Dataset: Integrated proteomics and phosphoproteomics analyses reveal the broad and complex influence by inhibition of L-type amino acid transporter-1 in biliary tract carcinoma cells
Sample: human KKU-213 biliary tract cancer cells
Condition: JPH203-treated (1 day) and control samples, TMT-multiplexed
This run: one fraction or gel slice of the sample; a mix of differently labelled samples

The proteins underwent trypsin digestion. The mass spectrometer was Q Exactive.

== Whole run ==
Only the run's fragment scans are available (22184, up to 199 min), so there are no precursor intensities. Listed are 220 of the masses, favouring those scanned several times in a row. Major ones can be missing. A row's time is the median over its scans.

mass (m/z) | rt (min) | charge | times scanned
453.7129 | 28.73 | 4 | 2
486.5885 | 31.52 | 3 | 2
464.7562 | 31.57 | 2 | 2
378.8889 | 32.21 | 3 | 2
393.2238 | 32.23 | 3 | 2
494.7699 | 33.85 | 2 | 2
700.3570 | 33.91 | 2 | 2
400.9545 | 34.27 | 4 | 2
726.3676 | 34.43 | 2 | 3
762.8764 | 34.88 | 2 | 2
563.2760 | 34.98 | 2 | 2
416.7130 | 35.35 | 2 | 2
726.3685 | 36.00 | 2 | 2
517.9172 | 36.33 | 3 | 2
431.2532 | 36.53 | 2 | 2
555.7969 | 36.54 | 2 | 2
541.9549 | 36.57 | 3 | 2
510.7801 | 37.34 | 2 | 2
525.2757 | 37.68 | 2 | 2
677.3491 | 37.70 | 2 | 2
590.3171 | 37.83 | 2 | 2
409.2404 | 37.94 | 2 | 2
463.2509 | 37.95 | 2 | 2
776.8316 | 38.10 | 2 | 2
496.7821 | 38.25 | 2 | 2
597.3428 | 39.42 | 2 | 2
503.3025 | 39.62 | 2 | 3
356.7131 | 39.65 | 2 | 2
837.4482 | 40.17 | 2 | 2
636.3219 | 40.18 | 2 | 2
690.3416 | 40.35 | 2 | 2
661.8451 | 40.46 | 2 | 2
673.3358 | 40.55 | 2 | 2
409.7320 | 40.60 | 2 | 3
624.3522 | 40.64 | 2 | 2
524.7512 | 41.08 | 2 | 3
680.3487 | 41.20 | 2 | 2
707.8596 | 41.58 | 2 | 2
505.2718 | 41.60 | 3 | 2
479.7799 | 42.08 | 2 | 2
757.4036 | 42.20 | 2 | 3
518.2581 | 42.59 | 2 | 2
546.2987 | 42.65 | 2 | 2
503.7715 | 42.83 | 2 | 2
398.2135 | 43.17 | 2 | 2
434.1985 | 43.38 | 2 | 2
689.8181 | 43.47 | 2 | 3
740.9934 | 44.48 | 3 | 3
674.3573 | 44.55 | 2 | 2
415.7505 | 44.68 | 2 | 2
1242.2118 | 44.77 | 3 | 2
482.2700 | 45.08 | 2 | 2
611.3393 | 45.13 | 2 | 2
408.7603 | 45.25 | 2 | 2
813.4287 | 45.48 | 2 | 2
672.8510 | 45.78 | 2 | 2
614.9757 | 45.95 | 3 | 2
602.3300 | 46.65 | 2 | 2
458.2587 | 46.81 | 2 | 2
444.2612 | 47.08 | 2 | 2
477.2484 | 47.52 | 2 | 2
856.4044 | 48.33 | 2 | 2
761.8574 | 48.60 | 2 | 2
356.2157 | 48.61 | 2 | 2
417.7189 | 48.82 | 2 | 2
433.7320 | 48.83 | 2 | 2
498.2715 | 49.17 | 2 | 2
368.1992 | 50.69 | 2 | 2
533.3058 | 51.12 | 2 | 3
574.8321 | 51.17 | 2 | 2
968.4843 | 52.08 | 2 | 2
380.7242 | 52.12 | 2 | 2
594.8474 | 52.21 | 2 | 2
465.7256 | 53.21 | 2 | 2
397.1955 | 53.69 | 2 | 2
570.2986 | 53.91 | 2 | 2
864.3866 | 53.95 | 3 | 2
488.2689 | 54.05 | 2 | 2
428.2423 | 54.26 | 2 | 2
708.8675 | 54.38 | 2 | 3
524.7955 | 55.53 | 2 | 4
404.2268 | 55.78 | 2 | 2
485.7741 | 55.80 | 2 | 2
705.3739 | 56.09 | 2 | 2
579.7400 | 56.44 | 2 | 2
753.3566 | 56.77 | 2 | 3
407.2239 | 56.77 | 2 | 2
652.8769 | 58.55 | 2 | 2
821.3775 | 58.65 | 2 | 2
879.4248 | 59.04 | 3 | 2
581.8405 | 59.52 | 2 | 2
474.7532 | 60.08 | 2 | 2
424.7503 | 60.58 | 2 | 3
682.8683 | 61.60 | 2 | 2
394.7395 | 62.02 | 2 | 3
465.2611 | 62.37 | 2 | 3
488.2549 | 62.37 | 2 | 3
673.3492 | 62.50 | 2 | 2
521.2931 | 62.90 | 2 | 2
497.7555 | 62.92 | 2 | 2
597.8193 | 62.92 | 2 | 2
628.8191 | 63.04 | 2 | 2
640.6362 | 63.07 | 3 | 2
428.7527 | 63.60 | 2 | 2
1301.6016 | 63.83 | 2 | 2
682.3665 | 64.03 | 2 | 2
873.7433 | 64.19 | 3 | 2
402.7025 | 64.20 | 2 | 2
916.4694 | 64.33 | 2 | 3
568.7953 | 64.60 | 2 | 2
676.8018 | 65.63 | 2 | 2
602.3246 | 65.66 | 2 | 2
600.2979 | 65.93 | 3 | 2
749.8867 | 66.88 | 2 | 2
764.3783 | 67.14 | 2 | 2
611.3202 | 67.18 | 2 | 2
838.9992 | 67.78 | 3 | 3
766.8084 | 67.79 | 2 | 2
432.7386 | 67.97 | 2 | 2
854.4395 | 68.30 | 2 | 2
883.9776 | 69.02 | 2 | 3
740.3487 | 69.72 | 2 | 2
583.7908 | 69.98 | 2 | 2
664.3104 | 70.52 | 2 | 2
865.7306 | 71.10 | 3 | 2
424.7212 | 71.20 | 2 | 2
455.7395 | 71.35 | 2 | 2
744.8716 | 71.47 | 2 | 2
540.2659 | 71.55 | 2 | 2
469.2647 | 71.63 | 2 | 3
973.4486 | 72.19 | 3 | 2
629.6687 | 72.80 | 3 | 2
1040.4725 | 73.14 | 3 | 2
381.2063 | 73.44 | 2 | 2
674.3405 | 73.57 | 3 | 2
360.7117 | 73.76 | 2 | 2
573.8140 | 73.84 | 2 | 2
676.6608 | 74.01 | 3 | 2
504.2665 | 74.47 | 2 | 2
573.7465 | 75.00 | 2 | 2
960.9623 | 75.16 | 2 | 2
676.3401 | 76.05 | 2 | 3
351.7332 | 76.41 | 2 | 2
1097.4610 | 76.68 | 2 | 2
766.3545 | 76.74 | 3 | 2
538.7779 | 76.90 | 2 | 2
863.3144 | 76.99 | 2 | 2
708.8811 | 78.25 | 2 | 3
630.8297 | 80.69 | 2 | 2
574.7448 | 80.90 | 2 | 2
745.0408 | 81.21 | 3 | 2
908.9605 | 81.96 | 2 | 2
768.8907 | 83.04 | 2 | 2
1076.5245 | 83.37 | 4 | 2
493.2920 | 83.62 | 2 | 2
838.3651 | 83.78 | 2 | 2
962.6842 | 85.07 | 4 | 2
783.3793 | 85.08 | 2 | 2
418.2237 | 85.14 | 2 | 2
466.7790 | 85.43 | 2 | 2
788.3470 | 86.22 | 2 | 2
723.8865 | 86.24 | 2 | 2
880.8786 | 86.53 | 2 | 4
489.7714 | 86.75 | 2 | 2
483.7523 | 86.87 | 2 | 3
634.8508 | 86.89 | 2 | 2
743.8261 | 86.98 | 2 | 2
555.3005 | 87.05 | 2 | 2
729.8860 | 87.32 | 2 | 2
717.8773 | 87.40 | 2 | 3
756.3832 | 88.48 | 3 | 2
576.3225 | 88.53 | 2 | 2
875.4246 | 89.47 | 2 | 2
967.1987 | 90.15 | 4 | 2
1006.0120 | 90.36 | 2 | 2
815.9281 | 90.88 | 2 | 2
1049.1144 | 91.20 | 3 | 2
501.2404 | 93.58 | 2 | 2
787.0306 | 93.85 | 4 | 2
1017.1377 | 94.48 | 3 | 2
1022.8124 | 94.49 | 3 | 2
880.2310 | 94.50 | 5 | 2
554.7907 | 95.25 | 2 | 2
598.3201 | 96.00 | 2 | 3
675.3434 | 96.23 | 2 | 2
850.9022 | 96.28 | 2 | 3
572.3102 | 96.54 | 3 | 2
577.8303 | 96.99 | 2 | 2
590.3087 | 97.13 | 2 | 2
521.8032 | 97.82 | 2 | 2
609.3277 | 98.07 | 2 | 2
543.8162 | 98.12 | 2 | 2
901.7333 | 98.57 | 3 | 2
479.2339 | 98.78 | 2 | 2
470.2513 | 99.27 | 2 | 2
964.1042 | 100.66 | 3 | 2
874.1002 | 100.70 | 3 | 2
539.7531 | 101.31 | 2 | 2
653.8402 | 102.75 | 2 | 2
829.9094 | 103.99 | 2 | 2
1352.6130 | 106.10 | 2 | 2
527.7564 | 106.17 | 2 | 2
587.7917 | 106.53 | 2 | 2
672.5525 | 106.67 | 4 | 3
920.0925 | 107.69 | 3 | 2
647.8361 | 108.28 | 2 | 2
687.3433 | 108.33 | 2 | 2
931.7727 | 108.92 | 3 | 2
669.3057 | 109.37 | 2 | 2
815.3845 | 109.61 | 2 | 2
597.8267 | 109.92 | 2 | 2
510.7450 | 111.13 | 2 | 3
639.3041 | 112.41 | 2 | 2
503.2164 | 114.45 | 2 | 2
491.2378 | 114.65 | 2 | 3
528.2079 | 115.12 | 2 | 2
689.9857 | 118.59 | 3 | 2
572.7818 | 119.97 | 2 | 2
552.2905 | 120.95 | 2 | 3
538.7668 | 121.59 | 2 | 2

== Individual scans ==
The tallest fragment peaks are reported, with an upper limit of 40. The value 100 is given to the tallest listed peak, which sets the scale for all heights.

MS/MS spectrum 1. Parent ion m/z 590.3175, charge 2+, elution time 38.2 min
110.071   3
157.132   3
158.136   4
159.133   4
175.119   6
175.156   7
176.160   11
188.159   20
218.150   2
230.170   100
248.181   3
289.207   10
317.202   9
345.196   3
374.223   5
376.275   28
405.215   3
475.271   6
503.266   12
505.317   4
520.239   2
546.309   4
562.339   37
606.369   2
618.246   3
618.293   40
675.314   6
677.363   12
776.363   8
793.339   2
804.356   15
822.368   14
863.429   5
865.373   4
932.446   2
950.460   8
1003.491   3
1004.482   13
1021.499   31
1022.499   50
Leading candidate: (tmt)-SGEDGEK(tmt)
Probability correct: 99%
Alternative assignments: nothing close
Protein: Matrin-3 (MATR3, P43243)
Peak identities: 376.275 = y1; 505.317 = y2; 562.339 = y3; 677.363 = y4; 863.429 = y6; 317.202 = b1; 374.223 = b2; 503.266 = b3; 618.293 = b4; 675.314 = b5; 804.356 = b6; 289.207 = a1; 475.271 = a3; 776.363 = a6; 230.170 = whole tag

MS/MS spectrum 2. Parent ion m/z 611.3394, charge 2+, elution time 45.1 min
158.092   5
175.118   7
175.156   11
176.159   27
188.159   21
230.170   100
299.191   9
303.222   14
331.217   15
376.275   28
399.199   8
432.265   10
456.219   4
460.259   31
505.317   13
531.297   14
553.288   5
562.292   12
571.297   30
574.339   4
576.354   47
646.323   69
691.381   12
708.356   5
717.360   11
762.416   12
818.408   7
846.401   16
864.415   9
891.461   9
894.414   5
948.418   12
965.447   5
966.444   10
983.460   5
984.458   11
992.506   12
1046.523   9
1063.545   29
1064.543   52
Leading candidate: (tmt)-TEADAEK(tmt)
Probability correct: 99%
Alternative assignments: nothing close
Protein: Nucleolin (NCL, P19338)
Peak identities: 376.275 = y1; 505.317 = y2; 576.354 = y3; 691.381 = y4; 762.416 = y5; 891.461 = y6; 331.217 = b1; 460.259 = b2; 531.297 = b3; 646.323 = b4; 717.360 = b5; 846.401 = b6; 303.222 = a1; 432.265 = a2; 818.408 = a6; 230.170 = whole tag

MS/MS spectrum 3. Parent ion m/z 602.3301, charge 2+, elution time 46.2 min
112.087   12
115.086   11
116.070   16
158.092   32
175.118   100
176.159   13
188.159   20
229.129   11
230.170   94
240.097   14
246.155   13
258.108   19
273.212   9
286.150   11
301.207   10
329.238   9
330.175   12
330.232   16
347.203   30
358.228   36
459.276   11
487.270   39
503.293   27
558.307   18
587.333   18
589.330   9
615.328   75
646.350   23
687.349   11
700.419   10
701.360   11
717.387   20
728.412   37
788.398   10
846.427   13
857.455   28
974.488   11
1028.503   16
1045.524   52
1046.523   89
Leading candidate: (tmt)-QEQLETAR
Probability correct: 99%
Alternative assignments: nothing close
Protein: Glycerol-3-phosphate dehydrogenase, mitochondrial (GPD2, P43304)
Peak identities: 175.118 = y1; 246.155 = y2; 347.203 = y3; 589.330 = y5; 717.387 = y6; 846.427 = y7; 358.228 = b1; 487.270 = b2; 615.328 = b3; 728.412 = b4; 857.455 = b5; 158.092 = y1-NH3; 229.129 = y2-NH3; 330.175 = y3-NH3; 330.232 = a1; 459.276 = a2; 587.333 = a3; 700.419 = a4; 240.097 = int. EQ-H2O; 258.108 = int. EQ; 112.087 = imm R-NH3; 230.170 = whole tag

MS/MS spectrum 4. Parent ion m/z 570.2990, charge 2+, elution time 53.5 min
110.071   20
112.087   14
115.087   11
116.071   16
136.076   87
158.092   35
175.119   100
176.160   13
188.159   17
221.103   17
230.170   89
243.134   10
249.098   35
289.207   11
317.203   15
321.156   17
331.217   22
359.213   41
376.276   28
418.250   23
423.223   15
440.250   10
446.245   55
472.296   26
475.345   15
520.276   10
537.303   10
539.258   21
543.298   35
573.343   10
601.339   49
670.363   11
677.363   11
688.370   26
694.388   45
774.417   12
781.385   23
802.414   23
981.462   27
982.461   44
Leading candidate: (tmt)-ELESNYR
Probability correct: 99%
Alternative assignments: nothing close
Protein: Protein OS-9 (OS9, Q13438)
Peak identities: 175.119 = y1; 539.258 = y4; 781.385 = y6; 359.213 = b1; 472.296 = b2; 601.339 = b3; 688.370 = b4; 802.414 = b5; 158.092 = y1-NH3; 321.156 = y2-NH3; 670.363 = b4-H2O; 331.217 = a1; 573.343 = a3; 774.417 = a5; 243.134 = int. LE; 112.087 = imm R-NH3; 136.076 = imm Y; 230.170 = whole tag

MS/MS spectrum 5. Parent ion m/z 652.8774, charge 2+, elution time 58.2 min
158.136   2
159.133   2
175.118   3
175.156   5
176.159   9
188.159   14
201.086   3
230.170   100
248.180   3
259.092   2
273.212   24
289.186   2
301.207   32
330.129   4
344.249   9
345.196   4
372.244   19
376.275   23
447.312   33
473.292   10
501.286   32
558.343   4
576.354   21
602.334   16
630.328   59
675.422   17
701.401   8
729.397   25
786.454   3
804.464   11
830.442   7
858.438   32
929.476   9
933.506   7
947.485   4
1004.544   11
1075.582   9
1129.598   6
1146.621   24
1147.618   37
Leading candidate: (tmt)-AAEEVEAK(tmt)
Probability correct: 99%
Alternative assignments: nothing close
Protein: MICOS complex subunit MIC19 (CHCHD3, Q9NX63)
Peak identities: 376.275 = y1; 447.312 = y2; 576.354 = y3; 675.422 = y4; 804.464 = y5; 933.506 = y6; 1004.544 = y7; 301.207 = b1; 372.244 = b2; 501.286 = b3; 630.328 = b4; 729.397 = b5; 858.438 = b6; 929.476 = b7; 558.343 = y3-H2O; 786.454 = y5-H2O; 273.212 = a1; 344.249 = a2; 473.292 = a3; 602.334 = a4; 701.401 = a5; 830.442 = a6; 201.086 = int. AE; 259.092 = int. EE; 330.129 = int. AEE; 230.170 = whole tag

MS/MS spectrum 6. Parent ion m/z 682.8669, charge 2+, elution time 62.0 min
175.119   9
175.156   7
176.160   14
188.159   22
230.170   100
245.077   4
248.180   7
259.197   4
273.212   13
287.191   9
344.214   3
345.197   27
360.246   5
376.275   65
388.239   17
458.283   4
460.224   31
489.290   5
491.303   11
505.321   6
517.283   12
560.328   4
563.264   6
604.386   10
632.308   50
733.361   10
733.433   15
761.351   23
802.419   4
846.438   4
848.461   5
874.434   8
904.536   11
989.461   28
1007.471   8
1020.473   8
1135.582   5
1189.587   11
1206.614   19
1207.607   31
Leading candidate: (tmt)-GTEDELDK(tmt)
Probability correct: 98%
Alternative assignments: nothing close
Protein: Tropomyosin alpha-1 chain (TPM1, P09493) (or a close relative)
Peak identities: 376.275 = y1; 491.303 = y2; 604.386 = y3; 733.433 = y4; 848.461 = y5; 287.191 = b1; 388.239 = b2; 517.283 = b3; 632.308 = b4; 761.351 = b5; 874.434 = b6; 989.461 = b7; 259.197 = a1; 360.246 = a2; 489.290 = a3; 733.361 = a5; 846.438 = a6; 245.077 = int. ED; 230.170 = whole tag

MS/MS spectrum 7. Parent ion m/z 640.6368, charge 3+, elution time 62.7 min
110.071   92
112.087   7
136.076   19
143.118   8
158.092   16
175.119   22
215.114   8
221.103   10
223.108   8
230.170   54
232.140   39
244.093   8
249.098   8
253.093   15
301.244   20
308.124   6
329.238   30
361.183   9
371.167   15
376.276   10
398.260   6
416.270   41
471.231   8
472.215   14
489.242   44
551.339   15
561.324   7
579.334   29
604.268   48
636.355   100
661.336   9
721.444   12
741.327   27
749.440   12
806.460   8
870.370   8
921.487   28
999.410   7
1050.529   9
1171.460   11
Leading candidate: (tmt)-VSYGIGDEEHDQEGR
Probability correct: 99%
Alternative assignments: nothing close
Protein: DNA repair nuclease/redox regulator APEX1 (APEX1, P27695)
Peak identities: 175.119 = y1; 232.140 = y2; 361.183 = y3; 489.242 = y4; 604.268 = y5; 741.327 = y6; 371.167 = y6²⁺; 870.370 = y7; 999.410 = y8; 1171.460 = y10; 329.238 = b1; 416.270 = b2; 579.334 = b3; 636.355 = b4; 749.440 = b5; 806.460 = b6; 921.487 = b7; 1050.529 = b8; 158.092 = y1-NH3; 215.114 = y2-NH3; 471.231 = y4-H2O; 472.215 = y4-NH3; 398.260 = b2-H2O; 561.324 = b3-H2O; 301.244 = a1; 551.339 = a3; 721.444 = a5; 244.093 = int. DQ; 253.093 = int. HD; 308.124 = int. SYG; 110.071 = imm H; 112.087 = imm R-NH3; 136.076 = imm Y; 230.170 = whole tag

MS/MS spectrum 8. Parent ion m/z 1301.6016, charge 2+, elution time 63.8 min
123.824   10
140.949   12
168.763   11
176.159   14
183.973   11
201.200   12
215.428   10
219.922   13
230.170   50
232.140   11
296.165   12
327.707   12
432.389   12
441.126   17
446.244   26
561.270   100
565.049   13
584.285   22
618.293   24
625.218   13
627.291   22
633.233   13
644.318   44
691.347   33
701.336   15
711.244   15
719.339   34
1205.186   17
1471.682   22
Leading candidate: (tmt)-SEDGTPAEDGTPAATGGSQPPSMGR
Probability correct: 90%
Alternative assignments: nothing close
Protein: Myb-binding protein 1A (MYBBP1A, Q9BQG0)
Peak identities: 232.140 = y2; 644.318 = y6; 1471.682 = y16; 446.244 = b2; 561.270 = b3; 618.293 = b4; 719.339 = b5; 627.291 = y6-NH3; 701.336 = b5-H2O; 691.347 = a5; 230.170 = whole tag

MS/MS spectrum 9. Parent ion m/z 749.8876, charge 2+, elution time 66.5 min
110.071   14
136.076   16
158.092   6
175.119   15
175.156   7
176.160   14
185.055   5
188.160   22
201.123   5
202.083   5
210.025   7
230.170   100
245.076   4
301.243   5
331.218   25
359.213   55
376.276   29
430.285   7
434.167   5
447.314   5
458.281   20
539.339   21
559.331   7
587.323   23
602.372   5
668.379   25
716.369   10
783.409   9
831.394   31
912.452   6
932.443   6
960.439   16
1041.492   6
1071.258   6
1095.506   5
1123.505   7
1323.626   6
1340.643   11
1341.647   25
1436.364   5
Leading candidate: (tmt)-EVEEDEYK(tmt)
Probability correct: 99%
Alternative assignments: nothing close
Protein: Endoplasmin (HSP90B1, P14625)
Peak identities: 376.276 = y1; 539.339 = y2; 668.379 = y3; 783.409 = y4; 912.452 = y5; 1041.492 = y6; 359.213 = b1; 458.281 = b2; 587.323 = b3; 716.369 = b4; 831.394 = b5; 960.439 = b6; 1123.505 = b7; 331.218 = a1; 430.285 = a2; 559.331 = a3; 932.443 = a6; 1095.506 = a7; 245.076 = int. ED; 136.076 = imm Y; 230.170 = whole tag

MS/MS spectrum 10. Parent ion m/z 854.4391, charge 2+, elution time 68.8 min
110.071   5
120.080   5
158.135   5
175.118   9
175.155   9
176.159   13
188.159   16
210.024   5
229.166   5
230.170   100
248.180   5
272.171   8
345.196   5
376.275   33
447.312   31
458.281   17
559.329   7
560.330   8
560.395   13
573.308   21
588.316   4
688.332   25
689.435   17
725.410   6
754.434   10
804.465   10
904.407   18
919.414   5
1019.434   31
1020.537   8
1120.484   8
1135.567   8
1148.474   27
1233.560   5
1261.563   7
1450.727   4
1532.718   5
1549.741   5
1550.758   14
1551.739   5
Leading candidate: (tmt)-K(succ)DDTDDEIAK(tmt)
Probability correct: 90%
Alternative assignments: nothing close
Protein: Calnexin (CANX, P27824)
Peak identities: 376.275 = y1; 447.312 = y2; 560.395 = y3; 689.435 = y4; 804.465 = y5; 1020.537 = y7; 1135.567 = y8; 458.281 = b1; 573.308 = b2; 688.332 = b3; 904.407 = b5; 1019.434 = b6; 1148.474 = b7; 1261.563 = b8; 1233.560 = y9-NH3; 1120.484 = a7; 230.170 = whole tag

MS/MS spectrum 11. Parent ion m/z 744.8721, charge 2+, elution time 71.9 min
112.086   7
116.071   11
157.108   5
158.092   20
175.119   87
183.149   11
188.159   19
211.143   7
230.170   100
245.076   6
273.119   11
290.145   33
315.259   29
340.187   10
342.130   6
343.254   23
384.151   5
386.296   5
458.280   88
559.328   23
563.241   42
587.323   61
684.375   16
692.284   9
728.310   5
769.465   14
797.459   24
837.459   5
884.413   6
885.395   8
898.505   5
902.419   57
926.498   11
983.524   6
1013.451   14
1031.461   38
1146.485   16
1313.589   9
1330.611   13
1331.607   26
Leading candidate: (tmt)-IDEPLEGSEDR
Probability correct: 99%
Alternative assignments: nothing close
Protein: Heterogeneous nuclear ribonucleoprotein K (HNRNPK, P61978)
Peak identities: 175.119 = y1; 290.145 = y2; 563.241 = y5; 692.284 = y6; 902.419 = y8; 1031.461 = y9; 1146.485 = y10; 343.254 = b1; 458.280 = b2; 587.323 = b3; 684.375 = b4; 797.459 = b5; 926.498 = b6; 983.524 = b7; 157.108 = y1-H2O; 158.092 = y1-NH3; 273.119 = y2-NH3; 884.413 = y8-H2O; 885.395 = y8-NH3; 1013.451 = y9-H2O; 315.259 = a1; 559.328 = a3; 769.465 = a5; 898.505 = a6; 183.149 = int. PL-CO; 211.143 = int. PL; 245.076 = int. DE; 340.187 = int. EPL; 342.130 = int. DEP; 112.086 = imm R-NH3; 230.170 = whole tag

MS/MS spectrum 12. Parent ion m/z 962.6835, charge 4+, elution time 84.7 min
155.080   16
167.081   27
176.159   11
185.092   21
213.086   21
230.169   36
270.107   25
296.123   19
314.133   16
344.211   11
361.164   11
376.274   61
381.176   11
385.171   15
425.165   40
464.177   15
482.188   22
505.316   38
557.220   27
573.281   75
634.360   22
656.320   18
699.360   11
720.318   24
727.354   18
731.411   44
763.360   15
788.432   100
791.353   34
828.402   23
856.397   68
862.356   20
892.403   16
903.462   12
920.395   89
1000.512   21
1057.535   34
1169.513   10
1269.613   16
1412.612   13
Leading candidate: (tmt)-GGGGDM(ox)AEPSEAGDAPPDDGPPGELGPDGPDGPEEK(tmt)
Probability correct: 90%
Alternative assignments: nothing close
Protein: U1 small nuclear ribonucleoprotein 70 kDa (SNRNP70, P08621)
Peak identities: 376.274 = y1; 505.316 = y2; 634.360 = y3; 731.411 = y4; 788.432 = y5; 903.462 = y6; 1000.512 = y7; 1057.535 = y8; 1269.613 = y10; 344.211 = b2; 573.281 = b5; 720.318 = b6; 791.353 = b7; 920.395 = b8; 656.320 = b6-CH4SO; 727.354 = b7-CH4SO; 856.397 = b8-CH4SO; 1412.612 = b14-CH4SO; 763.360 = a7; 892.403 = a8; 155.080 = int. GP; 167.081 = int. PS-H2O; 185.092 = int. PS; 213.086 = int. PD; 270.107 = int. DGP; 296.123 = int. EPS-H2O; 314.133 = int. EPS; 381.176 = int. DAPP; 385.171 = int. AEPS; 425.165 = int. PPDD; 482.188 = int. PPDDG; 557.220 = int. PSEAGD; 230.169 = whole tag

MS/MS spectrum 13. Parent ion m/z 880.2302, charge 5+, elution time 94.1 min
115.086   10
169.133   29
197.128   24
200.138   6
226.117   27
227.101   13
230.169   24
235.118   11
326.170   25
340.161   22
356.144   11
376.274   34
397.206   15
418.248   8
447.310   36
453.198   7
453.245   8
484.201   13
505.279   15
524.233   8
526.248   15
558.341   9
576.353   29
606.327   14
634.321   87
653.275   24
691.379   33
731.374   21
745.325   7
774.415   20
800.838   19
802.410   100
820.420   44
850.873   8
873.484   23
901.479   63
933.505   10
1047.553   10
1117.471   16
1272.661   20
Leading candidate: (tmt)-STSEPAVPPEEAEPHTEPEEQVPVEAEPQNIEDEAK(tmt)
Probability correct: 90%
Alternative assignments: nothing close
Protein: Aspartyl/asparaginyl beta-hydroxylase (ASPH, Q12797)
Peak identities: 376.274 = y1; 447.310 = y2; 576.353 = y3; 691.379 = y4; 820.420 = y5; 933.505 = y6; 1047.553 = y7; 1272.661 = y9; 418.248 = b2; 505.279 = b3; 634.321 = b4; 731.374 = b5; 802.410 = b6; 901.479 = b7; 558.341 = y3-H2O; 606.327 = a4; 774.415 = a6; 873.484 = a7; 169.133 = int. VP-CO; 197.128 = int. VP; 226.117 = int. PQ; 227.101 = int. EP; 235.118 = int. PH; 326.170 = int. PVE; 340.161 = int. PQN; 356.144 = int. PEE; 397.206 = int. EPAV; 453.198 = int. PPEE; 453.245 = int. PQNI; 484.201 = int. PEEQ; 524.233 = int. PPEEA; 526.248 = int. PVEAE; 653.275 = int. PPEEAE; 230.169 = whole tag

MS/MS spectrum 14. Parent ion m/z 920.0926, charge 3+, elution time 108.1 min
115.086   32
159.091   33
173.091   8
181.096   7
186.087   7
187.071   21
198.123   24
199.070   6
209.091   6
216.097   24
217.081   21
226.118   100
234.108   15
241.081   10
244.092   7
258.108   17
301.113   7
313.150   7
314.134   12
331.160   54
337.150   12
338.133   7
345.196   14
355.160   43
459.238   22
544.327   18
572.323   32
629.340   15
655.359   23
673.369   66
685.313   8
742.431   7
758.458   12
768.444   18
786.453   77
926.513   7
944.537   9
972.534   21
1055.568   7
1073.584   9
Leading candidate: (tmt)-DNLTLWTADNAGEEGGEAPQEPQS
Probability correct: 90%
Alternative assignments: nothing close
Protein: 14-3-3 protein sigma (SFN, P31947)
Peak identities: 234.108 = y2; 331.160 = y3; 685.313 = y6; 345.196 = b1; 459.238 = b2; 572.323 = b3; 673.369 = b4; 786.453 = b5; 972.534 = b6; 1073.584 = b7; 216.097 = y2-H2O; 217.081 = y2-NH3; 313.150 = y3-H2O; 314.134 = y3-NH3; 655.359 = b4-H2O; 768.444 = b5-H2O; 1055.568 = b7-H2O; 544.327 = a3; 758.458 = a5; 944.537 = a6; 173.091 = int. TA; 186.087 = int. NA; 187.071 = int. AD; 198.123 = int. PQ-CO; 226.118 = int. PQ; 244.092 = int. EGG; 258.108 = int. QE; 301.113 = int. ADN; 337.150 = int. PQE-H2O; 355.160 = int. PQE; 159.091 = imm W

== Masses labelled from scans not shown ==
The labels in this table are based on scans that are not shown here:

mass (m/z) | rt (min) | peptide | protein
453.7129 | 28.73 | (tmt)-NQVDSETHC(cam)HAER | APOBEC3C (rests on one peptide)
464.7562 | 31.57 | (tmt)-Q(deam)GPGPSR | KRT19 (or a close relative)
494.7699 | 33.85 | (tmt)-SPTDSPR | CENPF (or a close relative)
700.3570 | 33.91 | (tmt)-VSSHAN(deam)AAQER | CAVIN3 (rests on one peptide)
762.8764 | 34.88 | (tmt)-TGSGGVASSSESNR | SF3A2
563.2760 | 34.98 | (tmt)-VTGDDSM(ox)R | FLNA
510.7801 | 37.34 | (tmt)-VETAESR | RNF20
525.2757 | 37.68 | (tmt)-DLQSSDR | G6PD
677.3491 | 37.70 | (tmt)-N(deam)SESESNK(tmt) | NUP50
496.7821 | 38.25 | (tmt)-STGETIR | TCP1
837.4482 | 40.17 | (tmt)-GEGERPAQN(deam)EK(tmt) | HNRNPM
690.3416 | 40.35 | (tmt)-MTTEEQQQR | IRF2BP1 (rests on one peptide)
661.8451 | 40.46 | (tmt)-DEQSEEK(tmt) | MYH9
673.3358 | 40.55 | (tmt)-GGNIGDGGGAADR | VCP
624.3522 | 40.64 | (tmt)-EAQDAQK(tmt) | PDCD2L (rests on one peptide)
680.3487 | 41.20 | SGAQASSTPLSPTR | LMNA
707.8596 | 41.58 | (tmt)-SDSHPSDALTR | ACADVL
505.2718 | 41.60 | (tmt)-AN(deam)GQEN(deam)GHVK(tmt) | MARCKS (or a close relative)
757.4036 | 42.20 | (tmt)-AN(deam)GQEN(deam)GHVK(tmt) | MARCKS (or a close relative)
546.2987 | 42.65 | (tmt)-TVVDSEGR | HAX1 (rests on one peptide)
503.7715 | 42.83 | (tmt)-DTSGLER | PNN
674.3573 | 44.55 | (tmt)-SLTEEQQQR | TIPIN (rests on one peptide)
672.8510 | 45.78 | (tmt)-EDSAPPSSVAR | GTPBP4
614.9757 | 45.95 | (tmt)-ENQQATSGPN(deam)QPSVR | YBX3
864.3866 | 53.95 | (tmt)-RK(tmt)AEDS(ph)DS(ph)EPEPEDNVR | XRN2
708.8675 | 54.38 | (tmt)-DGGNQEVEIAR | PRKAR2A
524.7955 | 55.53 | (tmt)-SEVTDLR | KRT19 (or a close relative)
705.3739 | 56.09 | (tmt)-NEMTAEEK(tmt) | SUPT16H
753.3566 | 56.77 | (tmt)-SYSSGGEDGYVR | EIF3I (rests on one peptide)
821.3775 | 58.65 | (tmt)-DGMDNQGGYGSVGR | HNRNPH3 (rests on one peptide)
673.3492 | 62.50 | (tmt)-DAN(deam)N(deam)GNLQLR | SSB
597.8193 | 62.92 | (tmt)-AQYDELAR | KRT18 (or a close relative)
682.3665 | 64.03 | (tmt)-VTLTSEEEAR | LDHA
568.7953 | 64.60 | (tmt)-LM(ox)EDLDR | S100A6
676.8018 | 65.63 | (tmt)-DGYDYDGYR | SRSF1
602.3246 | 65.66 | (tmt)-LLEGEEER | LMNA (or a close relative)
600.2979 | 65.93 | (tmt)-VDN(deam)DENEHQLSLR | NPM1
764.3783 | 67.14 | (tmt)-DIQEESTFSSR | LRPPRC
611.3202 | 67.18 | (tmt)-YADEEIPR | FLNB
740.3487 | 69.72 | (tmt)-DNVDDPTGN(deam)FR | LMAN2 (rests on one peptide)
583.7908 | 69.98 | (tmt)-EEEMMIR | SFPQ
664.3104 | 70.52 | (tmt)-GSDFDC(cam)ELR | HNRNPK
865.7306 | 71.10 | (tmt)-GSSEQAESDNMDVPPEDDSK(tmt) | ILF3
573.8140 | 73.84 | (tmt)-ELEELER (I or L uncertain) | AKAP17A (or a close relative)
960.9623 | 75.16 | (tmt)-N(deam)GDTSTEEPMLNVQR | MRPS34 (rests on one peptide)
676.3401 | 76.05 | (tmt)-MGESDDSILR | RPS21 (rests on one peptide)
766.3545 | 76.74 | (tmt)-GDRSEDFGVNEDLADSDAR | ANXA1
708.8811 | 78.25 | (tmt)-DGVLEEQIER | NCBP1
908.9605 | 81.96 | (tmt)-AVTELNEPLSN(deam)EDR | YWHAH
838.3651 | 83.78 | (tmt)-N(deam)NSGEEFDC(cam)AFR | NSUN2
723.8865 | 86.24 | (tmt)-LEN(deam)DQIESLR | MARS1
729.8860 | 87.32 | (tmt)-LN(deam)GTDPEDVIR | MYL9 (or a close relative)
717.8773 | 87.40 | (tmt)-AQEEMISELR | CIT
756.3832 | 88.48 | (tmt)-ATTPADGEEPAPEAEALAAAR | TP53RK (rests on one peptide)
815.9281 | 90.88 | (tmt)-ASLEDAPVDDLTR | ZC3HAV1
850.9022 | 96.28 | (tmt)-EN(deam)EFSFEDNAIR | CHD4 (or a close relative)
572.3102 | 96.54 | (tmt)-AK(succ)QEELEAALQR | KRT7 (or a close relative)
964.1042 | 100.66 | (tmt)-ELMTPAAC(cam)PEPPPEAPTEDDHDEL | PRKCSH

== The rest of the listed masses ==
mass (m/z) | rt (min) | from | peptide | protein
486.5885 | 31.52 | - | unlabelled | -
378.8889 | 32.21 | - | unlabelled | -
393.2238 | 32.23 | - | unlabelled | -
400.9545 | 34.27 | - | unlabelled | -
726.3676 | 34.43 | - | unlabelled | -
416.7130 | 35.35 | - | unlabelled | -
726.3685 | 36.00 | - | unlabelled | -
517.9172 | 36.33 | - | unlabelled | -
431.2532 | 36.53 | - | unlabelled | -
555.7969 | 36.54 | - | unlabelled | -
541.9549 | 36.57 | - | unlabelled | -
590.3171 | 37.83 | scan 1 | (tmt)-SGEDGEK(tmt) | MATR3
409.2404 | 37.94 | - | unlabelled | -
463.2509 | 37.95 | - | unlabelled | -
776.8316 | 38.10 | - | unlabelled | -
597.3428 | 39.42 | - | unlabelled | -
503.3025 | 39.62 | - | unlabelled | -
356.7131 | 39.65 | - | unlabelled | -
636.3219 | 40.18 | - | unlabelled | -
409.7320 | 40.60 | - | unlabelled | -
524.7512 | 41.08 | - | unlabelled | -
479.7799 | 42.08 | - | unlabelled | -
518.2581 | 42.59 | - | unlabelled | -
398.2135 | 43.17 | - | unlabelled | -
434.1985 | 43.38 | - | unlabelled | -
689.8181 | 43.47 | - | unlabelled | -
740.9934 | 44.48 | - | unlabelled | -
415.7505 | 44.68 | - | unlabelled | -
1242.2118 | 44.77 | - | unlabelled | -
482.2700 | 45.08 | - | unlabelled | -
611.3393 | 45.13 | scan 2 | (tmt)-TEADAEK(tmt) | NCL
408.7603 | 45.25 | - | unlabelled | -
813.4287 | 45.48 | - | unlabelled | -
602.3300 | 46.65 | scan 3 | (tmt)-QEQLETAR | GPD2
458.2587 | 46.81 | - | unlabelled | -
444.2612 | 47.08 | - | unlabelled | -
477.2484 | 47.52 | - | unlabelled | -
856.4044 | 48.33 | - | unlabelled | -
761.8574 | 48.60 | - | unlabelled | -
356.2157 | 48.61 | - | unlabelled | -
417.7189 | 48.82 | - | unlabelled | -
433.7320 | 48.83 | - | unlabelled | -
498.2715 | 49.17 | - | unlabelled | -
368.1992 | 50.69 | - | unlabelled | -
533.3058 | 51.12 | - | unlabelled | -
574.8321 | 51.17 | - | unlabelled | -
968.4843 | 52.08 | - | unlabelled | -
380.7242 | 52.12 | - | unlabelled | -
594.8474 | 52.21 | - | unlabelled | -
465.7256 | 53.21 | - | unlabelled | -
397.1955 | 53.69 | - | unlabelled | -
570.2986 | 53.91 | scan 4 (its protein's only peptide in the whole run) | (tmt)-ELESNYR | OS9 (rests on one peptide)
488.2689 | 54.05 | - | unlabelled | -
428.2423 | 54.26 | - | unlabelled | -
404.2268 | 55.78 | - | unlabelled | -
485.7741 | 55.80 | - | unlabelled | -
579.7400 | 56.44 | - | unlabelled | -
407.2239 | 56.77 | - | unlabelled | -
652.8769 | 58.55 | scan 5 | (tmt)-AAEEVEAK(tmt) | CHCHD3
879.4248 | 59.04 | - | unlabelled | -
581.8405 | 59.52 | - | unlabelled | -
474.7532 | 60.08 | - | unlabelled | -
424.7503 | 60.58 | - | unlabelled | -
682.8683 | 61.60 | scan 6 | (tmt)-GTEDELDK(tmt) | TPM1 (or a close relative)
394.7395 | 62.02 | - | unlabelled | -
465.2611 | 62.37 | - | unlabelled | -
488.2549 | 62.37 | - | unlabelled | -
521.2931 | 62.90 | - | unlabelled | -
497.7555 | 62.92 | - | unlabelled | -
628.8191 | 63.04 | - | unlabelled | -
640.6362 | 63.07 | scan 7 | (tmt)-VSYGIGDEEHDQEGR | APEX1
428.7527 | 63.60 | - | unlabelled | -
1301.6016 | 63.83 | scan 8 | (tmt)-SEDGTPAEDGTPAATGGSQPPSMGR | MYBBP1A
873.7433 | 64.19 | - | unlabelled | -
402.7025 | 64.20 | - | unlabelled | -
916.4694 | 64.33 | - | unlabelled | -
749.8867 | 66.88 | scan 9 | (tmt)-EVEEDEYK(tmt) | HSP90B1
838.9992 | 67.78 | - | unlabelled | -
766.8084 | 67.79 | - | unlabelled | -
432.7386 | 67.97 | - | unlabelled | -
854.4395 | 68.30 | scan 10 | (tmt)-K(succ)DDTDDEIAK(tmt) | CANX
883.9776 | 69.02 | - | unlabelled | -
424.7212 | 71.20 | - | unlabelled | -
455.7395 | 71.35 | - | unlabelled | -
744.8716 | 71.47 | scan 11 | (tmt)-IDEPLEGSEDR | HNRNPK
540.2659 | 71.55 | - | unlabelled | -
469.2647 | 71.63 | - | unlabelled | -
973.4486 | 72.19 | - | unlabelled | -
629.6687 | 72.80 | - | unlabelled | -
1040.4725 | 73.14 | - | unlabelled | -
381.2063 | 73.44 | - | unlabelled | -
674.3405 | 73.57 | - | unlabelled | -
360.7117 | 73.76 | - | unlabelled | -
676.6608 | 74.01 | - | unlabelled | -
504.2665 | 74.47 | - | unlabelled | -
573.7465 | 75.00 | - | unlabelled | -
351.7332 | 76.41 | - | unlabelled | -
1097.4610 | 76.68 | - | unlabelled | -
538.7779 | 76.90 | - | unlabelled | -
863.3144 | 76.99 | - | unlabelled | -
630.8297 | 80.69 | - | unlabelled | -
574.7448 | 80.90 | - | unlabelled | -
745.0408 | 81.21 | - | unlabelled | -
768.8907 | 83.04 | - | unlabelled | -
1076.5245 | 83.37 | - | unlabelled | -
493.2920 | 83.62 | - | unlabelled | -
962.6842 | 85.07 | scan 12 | (tmt)-GGGGDM(ox)AEPSEAGDAPPDDGPPGELGPDGPDGPEEK(tmt) | SNRNP70
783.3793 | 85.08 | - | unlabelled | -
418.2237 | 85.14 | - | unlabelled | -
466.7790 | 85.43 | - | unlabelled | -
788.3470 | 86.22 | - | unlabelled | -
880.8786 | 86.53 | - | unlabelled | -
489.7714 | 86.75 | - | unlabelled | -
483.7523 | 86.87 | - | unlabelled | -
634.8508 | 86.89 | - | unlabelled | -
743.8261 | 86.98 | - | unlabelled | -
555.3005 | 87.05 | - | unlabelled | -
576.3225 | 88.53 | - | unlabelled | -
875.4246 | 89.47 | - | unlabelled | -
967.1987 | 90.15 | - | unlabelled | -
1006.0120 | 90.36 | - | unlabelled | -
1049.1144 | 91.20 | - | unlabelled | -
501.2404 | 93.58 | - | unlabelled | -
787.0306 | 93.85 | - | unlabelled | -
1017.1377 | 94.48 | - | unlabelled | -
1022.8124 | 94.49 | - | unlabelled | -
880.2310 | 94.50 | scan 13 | (tmt)-STSEPAVPPEEAEPHTEPEEQVPVEAEPQNIEDEAK(tmt) | ASPH
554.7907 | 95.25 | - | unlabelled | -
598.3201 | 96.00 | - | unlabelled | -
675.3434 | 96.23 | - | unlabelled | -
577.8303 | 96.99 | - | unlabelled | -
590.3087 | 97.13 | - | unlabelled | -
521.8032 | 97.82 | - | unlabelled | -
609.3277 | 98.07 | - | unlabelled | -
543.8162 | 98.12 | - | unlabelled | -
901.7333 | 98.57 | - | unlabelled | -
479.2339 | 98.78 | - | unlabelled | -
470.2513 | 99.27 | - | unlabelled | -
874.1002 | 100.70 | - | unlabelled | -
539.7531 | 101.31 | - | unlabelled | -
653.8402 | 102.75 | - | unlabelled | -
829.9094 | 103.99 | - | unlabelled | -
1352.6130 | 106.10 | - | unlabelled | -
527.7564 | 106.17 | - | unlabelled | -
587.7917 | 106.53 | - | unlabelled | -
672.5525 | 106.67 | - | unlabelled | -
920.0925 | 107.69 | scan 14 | (tmt)-DNLTLWTADNAGEEGGEAPQEPQS | SFN
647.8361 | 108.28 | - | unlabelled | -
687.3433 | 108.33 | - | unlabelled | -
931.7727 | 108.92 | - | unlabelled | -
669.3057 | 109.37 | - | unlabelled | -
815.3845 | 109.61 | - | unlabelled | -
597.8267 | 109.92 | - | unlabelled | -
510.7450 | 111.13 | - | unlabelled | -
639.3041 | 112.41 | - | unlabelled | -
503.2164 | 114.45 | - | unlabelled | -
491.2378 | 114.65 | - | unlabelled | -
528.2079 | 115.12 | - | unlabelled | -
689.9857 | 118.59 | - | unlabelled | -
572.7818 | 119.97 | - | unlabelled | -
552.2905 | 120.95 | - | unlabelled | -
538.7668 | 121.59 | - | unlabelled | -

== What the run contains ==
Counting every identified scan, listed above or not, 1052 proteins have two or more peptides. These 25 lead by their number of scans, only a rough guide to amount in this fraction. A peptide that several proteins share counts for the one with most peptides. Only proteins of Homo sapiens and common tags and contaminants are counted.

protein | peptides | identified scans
Plectin (PLEC, Q15149) | 85 | 131
Keratin, type II cytoskeletal 7 (KRT7, P08729) | 17 | 61
Myosin-9 (MYH9, P35579) | 27 | 52
Keratin, type I cytoskeletal 19 (KRT19, P08727) | 15 | 49
Prelamin-A/C (LMNA, P02545) | 22 | 48
Keratin, type I cytoskeletal 17 (KRT17, Q04695), a common contaminant | 14 | 40
Heat shock protein HSP 90-alpha (HSP90AA1, P07900) | 16 | 36
Keratin, type I cytoskeletal 18 (KRT18, P05783) | 11 | 33
Eukaryotic translation initiation factor 3 subunit A (EIF3A, Q14152) | 19 | 31
Heterogeneous nuclear ribonucleoprotein K (HNRNPK, P61978) | 9 | 30
Annexin A1 (ANXA1, P04083) | 6 | 29
Nucleolin (NCL, P19338) | 8 | 27
Heat shock protein HSP 90-beta (HSP90AB1, P08238) | 11 | 26
Calnexin (CANX, P27824) | 11 | 25
Endoplasmin (HSP90B1, P14625) | 9 | 25
Serine/arginine repetitive matrix protein 2 (SRRM2, Q9UQ35) | 21 | 24
Desmoplakin (DSP, P15924) | 20 | 24
Actin, cytoplasmic 2 (ACTG1, P63261) (or a close relative) | 6 | 24
Nucleophosmin (NPM1, P06748) | 6 | 24
Proliferation marker protein Ki-67 (MKI67, P46013) | 17 | 23
Spectrin alpha chain, non-erythrocytic 1 (SPTAN1, Q13813) | 16 | 23
Annexin A2 (ANXA2, P07355) | 6 | 22
Vimentin (VIM, P08670) | 10 | 21
Lamin-B1 (LMNB1, P20700) | 9 | 21
U1 small nuclear ribonucleoprotein 70 kDa (SNRNP70, P08621) | 3 | 21